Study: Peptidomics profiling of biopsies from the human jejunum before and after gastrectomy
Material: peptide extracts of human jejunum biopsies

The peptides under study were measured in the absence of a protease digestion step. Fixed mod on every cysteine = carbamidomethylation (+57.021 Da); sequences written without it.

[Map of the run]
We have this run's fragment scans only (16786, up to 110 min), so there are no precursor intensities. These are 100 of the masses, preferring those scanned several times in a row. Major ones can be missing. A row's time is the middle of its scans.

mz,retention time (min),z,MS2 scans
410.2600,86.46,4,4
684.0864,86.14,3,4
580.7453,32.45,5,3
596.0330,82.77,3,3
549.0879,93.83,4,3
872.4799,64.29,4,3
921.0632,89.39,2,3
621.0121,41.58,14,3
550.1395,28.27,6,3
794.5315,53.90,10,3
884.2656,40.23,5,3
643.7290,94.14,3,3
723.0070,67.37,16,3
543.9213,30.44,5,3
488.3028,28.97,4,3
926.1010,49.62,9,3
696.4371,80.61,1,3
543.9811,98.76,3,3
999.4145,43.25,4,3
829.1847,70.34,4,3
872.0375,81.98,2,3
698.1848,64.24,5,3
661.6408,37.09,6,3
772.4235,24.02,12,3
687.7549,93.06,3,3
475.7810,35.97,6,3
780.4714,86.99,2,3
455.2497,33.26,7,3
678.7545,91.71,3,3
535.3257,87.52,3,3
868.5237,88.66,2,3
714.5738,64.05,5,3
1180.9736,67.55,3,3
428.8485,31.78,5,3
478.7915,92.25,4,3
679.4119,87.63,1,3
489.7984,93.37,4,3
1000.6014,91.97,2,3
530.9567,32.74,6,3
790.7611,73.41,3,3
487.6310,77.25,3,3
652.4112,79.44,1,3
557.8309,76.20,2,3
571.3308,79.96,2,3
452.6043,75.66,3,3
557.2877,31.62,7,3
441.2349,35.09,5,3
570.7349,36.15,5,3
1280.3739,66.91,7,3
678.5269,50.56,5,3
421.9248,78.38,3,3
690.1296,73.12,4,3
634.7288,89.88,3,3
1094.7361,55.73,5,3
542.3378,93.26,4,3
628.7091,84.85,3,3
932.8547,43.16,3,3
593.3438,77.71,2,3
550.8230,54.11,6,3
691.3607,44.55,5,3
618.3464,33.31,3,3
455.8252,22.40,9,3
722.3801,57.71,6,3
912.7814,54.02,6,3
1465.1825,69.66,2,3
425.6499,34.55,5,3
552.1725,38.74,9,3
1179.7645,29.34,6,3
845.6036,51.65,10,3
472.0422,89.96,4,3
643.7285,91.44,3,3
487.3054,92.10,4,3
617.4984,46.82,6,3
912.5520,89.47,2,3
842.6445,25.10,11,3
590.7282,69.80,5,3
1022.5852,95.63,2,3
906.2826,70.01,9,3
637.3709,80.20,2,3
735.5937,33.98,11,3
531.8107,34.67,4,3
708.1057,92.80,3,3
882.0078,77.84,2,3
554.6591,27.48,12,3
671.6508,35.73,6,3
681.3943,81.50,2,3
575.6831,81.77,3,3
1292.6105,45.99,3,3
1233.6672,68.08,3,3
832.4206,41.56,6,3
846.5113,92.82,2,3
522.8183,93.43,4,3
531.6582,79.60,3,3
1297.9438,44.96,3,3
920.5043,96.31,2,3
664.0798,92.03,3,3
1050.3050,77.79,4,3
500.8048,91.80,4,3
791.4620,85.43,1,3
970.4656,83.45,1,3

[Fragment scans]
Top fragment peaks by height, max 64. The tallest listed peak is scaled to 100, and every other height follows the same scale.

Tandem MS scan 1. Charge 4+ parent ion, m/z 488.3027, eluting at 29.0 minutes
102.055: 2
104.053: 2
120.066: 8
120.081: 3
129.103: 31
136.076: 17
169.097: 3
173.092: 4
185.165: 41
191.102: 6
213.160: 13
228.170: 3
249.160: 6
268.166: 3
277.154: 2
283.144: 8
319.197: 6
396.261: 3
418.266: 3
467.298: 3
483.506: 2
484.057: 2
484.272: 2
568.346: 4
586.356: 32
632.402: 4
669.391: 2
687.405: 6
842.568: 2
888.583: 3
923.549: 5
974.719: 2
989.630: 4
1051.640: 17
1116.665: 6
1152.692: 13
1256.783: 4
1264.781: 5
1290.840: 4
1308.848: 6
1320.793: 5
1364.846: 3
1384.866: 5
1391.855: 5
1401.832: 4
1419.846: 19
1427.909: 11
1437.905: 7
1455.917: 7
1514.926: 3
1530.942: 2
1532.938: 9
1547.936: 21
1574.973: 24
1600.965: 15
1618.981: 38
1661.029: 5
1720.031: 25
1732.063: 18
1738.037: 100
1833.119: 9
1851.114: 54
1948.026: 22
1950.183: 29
Top candidate: VLYFKLRSKKTPAVKAT (near certain, 99%)
Annotated peaks: 102.055: y1-H2O | 120.066: y1 | 120.081: imm. F | 136.076: imm. Y | 169.097: internal-PA | 173.092: y2-H2O | 185.165: a2 | 191.102: y2 | 213.160: b2 | 228.170: internal-VK | 249.160: internal-LY-CO | 268.166: internal-PAV | 277.154: internal-LY | 319.197: y3 | 396.261: internal-PAVK | 418.266: y4 | 467.298: internal-PAVKA | 586.356: y6 | 632.402: b10++ | 669.391: y7-H2O | 687.405: y7 | 1364.846: b11 | 1427.909: y13 | 1514.926: b13-H2O | 1532.938: b13 | 1574.973: y14 | 1720.031: y15-H2O | 1738.037: y15 | 1833.119: y16-H2O | 1851.114: y16 | 1950.183: p

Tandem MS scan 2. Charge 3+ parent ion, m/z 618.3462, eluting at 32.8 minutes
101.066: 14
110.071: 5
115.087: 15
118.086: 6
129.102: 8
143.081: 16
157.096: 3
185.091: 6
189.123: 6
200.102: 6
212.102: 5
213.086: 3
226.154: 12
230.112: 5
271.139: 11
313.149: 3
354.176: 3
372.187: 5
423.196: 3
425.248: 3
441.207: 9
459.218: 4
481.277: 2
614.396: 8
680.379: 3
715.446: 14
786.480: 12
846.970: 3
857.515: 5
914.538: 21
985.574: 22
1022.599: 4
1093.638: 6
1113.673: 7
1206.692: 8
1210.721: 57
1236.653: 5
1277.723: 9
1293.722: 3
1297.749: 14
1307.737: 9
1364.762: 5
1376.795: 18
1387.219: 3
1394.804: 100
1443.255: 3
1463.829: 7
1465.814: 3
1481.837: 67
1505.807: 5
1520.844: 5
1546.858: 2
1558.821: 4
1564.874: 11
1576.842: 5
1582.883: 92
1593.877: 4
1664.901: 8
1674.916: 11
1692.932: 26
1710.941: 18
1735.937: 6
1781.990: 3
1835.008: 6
Top candidate: AAQTSPSPKAGAATGRIVAV (near certain, 99%)
Annotated peaks: 115.087: a2 | 118.086: y1 | 143.081: b2 | 157.096: internal-SP-CO | 185.091: internal-SP | 189.123: y2 | 200.102: internal-AQ | 212.102: internal-QT-H2O | 226.154: internal-PK | 230.112: internal-QT | 271.139: b3 | 354.176: b4-H2O | 372.187: b4 | 425.248: internal-PKAGA | 441.207: b5-H2O | 459.218: b5 | 481.277: internal-PSPKA | 614.396: y6 | 715.446: y7 | 786.480: y8 | 846.970: y18-H2O++ | 857.515: y9 | 914.538: y10 | 985.574: y11 | 1113.673: y12 | 1210.721: y13 | 1297.749: y14 | 1376.795: y15-H2O | 1394.804: y15 | 1463.829: y16-H2O | 1481.837: y16 | 1564.874: y17-H2O | 1582.883: y17 | 1664.901: b18 | 1692.932: y18-H2O | 1710.941: y18 | 1735.937: b19 | 1781.990: y19

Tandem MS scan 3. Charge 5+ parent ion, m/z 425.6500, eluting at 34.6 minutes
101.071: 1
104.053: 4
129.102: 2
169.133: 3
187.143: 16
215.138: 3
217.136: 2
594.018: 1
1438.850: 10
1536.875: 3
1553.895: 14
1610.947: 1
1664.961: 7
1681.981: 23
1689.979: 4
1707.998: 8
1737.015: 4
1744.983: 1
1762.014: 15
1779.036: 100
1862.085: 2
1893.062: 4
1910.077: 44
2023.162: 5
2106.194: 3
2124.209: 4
Top candidate: TIMPKDIQLARRIRGERA (very likely, 90%)
Annotated peaks: 101.071: imm. Q | 104.053: imm. M | 187.143: a2 | 215.138: b2 | 1438.850: y12 | 1553.895: y13 | 1664.961: y14-NH3 | 1681.981: y14 | 1762.014: y15-NH3 | 1779.036: y15 | 1893.062: y16-NH3 | 1910.077: y16 | 2023.162: y17 | 2124.209: p

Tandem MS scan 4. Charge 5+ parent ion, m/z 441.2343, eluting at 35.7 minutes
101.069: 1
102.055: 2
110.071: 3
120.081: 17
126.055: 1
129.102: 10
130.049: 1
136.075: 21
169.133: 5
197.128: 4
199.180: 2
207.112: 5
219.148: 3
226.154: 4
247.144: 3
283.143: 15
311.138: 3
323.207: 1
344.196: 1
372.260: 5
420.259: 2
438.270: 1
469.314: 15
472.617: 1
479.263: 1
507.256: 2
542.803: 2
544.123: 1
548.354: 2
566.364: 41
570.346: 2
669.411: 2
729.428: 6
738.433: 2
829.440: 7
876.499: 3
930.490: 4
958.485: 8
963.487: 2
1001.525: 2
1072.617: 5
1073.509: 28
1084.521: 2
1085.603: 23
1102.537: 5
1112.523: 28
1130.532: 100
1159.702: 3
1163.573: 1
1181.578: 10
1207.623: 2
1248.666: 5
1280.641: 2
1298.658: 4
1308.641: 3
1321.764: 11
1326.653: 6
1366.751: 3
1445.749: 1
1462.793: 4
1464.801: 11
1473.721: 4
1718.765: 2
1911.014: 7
Top candidate: SRGLRVCEDGPVFYPPPKK (near certain, 99%)
Annotated peaks: 102.055: imm. E | 120.081: imm. F | 129.102: y1-H2O | 136.075: imm. Y | 169.133: internal-PV-CO | 197.128: internal-PV | 219.148: internal-VF-CO | 226.154: internal-PK | 247.144: internal-VF | 283.143: internal-FY-CO | 311.138: internal-FY | 323.207: internal-PPK | 344.196: internal-PVF | 372.260: y3 | 420.259: internal-PPPK | 469.314: y4 | 507.256: internal-PVFY | 566.364: y5 | 570.346: b5 | 669.411: b6 | 729.428: y6 | 829.440: b7 | 876.499: y7 | 930.490: a8 | 958.485: b8 | 1072.617: y9 | 1073.509: b9 | 1102.537: a10 | 1112.523: b10-H2O | 1130.532: b10 | 1298.658: a12 | 1308.641: b12-H2O | 1326.653: b12 | 1473.721: b13

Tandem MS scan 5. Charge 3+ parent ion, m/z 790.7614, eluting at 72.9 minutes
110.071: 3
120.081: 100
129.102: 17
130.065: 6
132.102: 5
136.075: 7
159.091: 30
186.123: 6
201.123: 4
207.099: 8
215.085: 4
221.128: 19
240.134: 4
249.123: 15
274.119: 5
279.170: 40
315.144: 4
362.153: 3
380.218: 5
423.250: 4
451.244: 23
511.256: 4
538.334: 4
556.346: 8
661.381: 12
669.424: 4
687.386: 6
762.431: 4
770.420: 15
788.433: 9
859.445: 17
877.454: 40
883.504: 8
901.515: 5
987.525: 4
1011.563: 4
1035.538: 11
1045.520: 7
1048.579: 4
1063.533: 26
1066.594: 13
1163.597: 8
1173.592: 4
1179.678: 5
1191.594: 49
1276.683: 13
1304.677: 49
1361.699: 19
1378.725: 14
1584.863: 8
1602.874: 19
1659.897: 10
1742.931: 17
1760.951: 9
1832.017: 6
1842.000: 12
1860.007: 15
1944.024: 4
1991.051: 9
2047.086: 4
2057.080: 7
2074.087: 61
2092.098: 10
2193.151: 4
Top candidate: RFFPLESWQIGKIGTVMTFL (near certain, 99%)
Annotated peaks: 120.081: imm. F | 132.102: y1 | 159.091: imm. W | 186.123: internal-GK | 201.123: internal-TV | 221.128: internal-TF-CO | 249.123: internal-TF | 274.119: internal-SW | 279.170: y2 | 315.144: internal-WQ | 380.218: y3 | 423.250: a3 | 451.244: b3 | 511.256: y4 | 661.381: b5 | 859.445: b7-H2O | 877.454: b7 | 987.525: b17-NH3++ | 1035.538: a8 | 1045.520: b8-H2O | 1048.579: y10-H2O | 1063.533: b8 | 1066.594: y10 | 1163.597: a9 | 1179.678: y11 | 1191.594: b9 | 1276.683: a10 | 1304.677: b10 | 1361.699: b11 | 1584.863: b13-H2O | 1602.874: b13 | 1659.897: b14 | 1742.931: b15-H2O | 1760.951: b15 | 1832.017: a16 | 1842.000: b16-H2O | 1860.007: b16 | 1991.051: b17 | 2074.087: b18-H2O | 2092.098: b18

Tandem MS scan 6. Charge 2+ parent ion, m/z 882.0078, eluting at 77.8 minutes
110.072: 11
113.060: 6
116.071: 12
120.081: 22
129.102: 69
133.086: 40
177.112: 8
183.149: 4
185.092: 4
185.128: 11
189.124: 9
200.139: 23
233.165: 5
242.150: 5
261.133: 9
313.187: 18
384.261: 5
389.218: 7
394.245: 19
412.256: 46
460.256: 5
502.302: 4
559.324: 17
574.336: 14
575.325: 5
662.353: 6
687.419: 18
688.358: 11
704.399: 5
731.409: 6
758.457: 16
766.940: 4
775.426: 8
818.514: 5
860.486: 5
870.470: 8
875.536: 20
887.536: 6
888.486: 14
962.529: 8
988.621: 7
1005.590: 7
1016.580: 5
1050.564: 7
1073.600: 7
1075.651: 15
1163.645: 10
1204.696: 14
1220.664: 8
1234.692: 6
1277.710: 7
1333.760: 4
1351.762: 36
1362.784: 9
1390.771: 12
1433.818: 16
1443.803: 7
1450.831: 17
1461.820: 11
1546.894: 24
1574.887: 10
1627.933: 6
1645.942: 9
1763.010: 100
Top candidate: (+42.01)-AAKVFESIGKFGLALAV (near certain, 99%)
Annotated peaks: 120.081: imm. F | 185.092: b2 | 185.128: internal-LA | 189.124: y2 | 200.139: internal-AK | 242.150: internal-GLA | 313.187: b3 | 384.261: a4 | 389.218: internal-FGLA | 394.245: b4-H2O | 412.256: b4 | 559.324: b5 | 731.409: b14++ | 818.514: y8 | 860.486: a8 | 870.470: b8-H2O | 875.536: y9 | 888.486: b8 | 988.621: y10 | 1073.600: b10 | 1075.651: y11 | 1204.696: y12 | 1220.664: b11 | 1333.760: y13-H2O | 1351.762: y13 | 1362.784: a13 | 1390.771: b13 | 1433.818: y14-NH3 | 1443.803: b14-H2O | 1450.831: y14 | 1461.820: b14 | 1546.894: a15 | 1574.887: b15 | 1627.933: b16-H2O | 1645.942: b16 | 1763.010: p

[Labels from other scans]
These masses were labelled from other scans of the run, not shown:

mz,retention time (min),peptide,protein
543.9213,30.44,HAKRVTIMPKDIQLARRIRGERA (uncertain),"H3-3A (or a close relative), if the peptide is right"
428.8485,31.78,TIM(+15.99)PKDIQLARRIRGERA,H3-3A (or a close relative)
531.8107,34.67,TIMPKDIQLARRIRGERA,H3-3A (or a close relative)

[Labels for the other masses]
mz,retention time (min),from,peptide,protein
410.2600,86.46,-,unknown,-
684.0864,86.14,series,"likely an ethoxylated polymer, in a series with steps of C2H4O",-
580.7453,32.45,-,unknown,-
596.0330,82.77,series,"likely an ethoxylated polymer, in a series with steps of C2H4O",-
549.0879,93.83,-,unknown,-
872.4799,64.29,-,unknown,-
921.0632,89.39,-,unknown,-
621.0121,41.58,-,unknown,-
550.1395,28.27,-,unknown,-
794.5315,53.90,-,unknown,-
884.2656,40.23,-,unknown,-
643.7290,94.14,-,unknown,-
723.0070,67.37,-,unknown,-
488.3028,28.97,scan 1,VLYFKLRSKKTPAVKAT,ATP5MK
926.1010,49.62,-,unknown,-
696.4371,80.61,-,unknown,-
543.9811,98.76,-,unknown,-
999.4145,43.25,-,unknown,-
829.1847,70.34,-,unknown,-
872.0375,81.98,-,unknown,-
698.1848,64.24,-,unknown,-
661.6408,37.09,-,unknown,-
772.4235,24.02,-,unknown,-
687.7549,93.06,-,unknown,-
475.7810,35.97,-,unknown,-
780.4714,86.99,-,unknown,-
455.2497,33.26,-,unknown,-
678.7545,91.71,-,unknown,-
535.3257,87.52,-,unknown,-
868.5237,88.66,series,"likely an ethoxylated polymer, in a series with steps of C2H4O",-
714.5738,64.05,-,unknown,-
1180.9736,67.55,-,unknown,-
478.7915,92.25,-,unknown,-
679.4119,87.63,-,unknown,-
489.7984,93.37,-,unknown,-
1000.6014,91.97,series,"likely an ethoxylated polymer, in a series with steps of C2H4O",-
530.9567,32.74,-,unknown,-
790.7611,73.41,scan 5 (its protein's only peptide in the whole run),RFFPLESWQIGKIGTVMTFL,DDT (rests on one peptide)
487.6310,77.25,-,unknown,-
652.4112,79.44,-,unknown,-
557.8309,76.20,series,"likely an ethoxylated polymer, in a series with steps of C2H4O",-
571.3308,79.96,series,"likely an ethoxylated polymer, in a series with steps of C2H4O",-
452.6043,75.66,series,"likely an ethoxylated polymer, in a series with steps of C2H4O",-
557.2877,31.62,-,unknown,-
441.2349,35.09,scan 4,SRGLRVCEDGPVFYPPPKK,RNASET2
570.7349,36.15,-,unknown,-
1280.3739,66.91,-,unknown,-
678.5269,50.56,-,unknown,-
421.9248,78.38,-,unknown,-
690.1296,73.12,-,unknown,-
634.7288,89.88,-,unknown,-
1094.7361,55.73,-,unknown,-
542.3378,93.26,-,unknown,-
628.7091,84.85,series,"likely an ethoxylated polymer, in a series with steps of C2H4O",-
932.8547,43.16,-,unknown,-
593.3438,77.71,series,"likely an ethoxylated polymer, in a series with steps of C2H4O",-
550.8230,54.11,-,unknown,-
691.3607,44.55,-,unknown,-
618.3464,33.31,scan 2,AAQTSPSPKAGAATGRIVAV,ATP5F1B
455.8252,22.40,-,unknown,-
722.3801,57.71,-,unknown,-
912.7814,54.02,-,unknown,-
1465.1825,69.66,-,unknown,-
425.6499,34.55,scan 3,TIMPKDIQLARRIRGERA,H3-3A (or a close relative)
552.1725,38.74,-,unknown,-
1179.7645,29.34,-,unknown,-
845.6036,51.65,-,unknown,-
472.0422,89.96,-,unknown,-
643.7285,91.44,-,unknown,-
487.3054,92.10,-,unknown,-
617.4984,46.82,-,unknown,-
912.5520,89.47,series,"likely an ethoxylated polymer, in a series with steps of C2H4O",-
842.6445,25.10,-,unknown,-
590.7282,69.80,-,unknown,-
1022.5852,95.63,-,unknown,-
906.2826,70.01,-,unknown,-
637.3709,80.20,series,"likely an ethoxylated polymer, in a series with steps of C2H4O",-
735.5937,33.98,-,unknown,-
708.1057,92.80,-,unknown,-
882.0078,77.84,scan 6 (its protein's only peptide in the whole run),(+42.01)-AAKVFESIGKFGLALAV,PHB1 (rests on one peptide)
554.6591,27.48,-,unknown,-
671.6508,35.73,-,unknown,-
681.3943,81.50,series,"likely an ethoxylated polymer, in a series with steps of C2H4O",-
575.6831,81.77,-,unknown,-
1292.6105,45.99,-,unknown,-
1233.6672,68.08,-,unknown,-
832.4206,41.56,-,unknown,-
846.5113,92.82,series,"likely an ethoxylated polymer, in a series with steps of C2H4O",-
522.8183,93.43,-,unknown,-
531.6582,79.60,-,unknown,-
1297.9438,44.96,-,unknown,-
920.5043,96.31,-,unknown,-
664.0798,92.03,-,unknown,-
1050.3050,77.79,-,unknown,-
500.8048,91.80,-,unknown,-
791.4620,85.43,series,"likely an ethoxylated polymer, in a series with steps of C2H4O",-
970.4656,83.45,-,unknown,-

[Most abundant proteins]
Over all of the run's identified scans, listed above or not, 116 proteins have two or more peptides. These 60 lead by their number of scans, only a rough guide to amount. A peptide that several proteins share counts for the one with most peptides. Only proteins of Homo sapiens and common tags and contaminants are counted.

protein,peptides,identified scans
"Fatty acid-binding protein, liver (FABP1, P07148)",10,68
"Histone H3.3 (H3-3A, P84243) (or a close relative)",9,52
"Hemoglobin subunit beta (HBB, P68871)",16,38
"Albumin (ALB, P02768)",11,38
"Histone H4 (H4C1, P62805)",6,38
"Hemoglobin subunit alpha (HBA1, P69905)",14,31
"Thymosin beta-4 (TMSB4X, P62328)",17,26
"Glutathione S-transferase A1 (GSTA1, P08263)",5,23
"Vimentin (VIM, P08670)",9,19
"Actin, cytoplasmic 1 (ACTB, P60709)",12,18
"Cholecystokinin (CCK, P06307)",10,18
"Keratin, type II cytoskeletal 8 (KRT8, P05787)",7,15
"Protein S100-A10 (S100A10, P60903)",3,15
"Keratin, type I cytoskeletal 18 (KRT18, P05783)",7,14
"Transgelin (TAGLN, Q01995)",4,14
"Chromogranin-A (CHGA, P10645)",9,13
"Cytochrome c oxidase subunit 8A, mitochondrial (COX8A, P10176)",7,13
"Ornithine transcarbamylase, mitochondrial (OTC, P00480)",3,11
"ATP synthase F(1) complex subunit beta, mitochondrial (ATP5F1B, P06576)",4,10
"Ribonuclease T2 (RNASET2, O00584)",4,10
"Cytochrome c oxidase subunit 6C (COX6C, P09669)",3,10
"Trifunctional enzyme subunit alpha, mitochondrial (HADHA, P40939)",3,10
"Glutathione S-transferase A2 (GSTA2, P09210)",2,10
"Trifunctional enzyme subunit beta, mitochondrial (HADHB, P55084)",2,9
"Gastric inhibitory polypeptide (GIP, P09681)",4,8
"Fructose-bisphosphate aldolase B (ALDOB, P05062)",4,8
"Cysteine-rich protein 1 (CRIP1, P50238)",3,8
"Thioredoxin (TXN, P10599)",3,8
"Eukaryotic translation initiation factor 5A-1 (EIF5A, P63241) (or a close relative)",6,7
"Defensin-6 (DEFA6, Q01524)",6,7
"Fatty acid-binding protein, intestinal (FABP2, P12104)",5,7
"Protein S100-A6 (S100A6, P06703)",4,7
"Villin-1 (VIL1, P09327)",3,7
"Fibrinogen alpha chain (FGA, P02671)",5,6
"Peroxiredoxin-2 (PRDX2, P32119)",3,6
"Large ribosomal subunit protein eL13 (RPL13, P26373)",3,6
"Cytochrome c oxidase subunit 7C, mitochondrial (COX7C, P15954)",2,6
"Gamma-glutamyl hydrolase (GGH, Q92820)",2,6
"Apolipoprotein A-II (APOA2, P02652)",4,5
"ATP synthase F(0) complex subunit e, mitochondrial (ATP5ME, P56385)",4,5
"Cytochrome c oxidase subunit NDUFA4 (NDUFA4, O00483)",3,5
"Fibrinogen beta chain (FGB, P02675)",3,5
"Peroxiredoxin-1 (PRDX1, Q06830)",3,5
"Endoplasmic reticulum chaperone BiP (HSPA5, P11021)",3,5
"Sulfotransferase 1B1 (SULT1B1, O43704)",2,5
"Glyceraldehyde-3-phosphate dehydrogenase (GAPDH, P04406)",2,5
"Keratin, type I cytoskeletal 20 (KRT20, P35900)",2,5
"Dehydrogenase/reductase SDR family member 6 (BDH2, Q9BUT1)",2,5
"Adipogenesis regulatory factor (ADIRF, Q15847)",4,4
"Galectin-3 (LGALS3, P17931)",3,4
"Galectin-10 (CLC, Q05315)",3,4
"Cathepsin D (CTSD, P07339)",3,4
"Protachykinin-1 (TAC1, P20366)",3,4
"Tumor protein D52 (TPD52, P55327)",3,4
"Apolipoprotein A-I (APOA1, P02647)",3,4
"Small ribosomal subunit protein uS10 (RPS20, P60866)",3,4
"Cytochrome c oxidase subunit 2 (MT-CO2, P00403)",2,4
"Aldo-keto reductase family 1 member B10 (AKR1B10, O60218)",2,4
"ATP synthase F(0) complex subunit k, mitochondrial (ATP5MK, Q96IX5)",2,4
"Histone H2A.Z (H2AZ1, P0C0S5)",2,4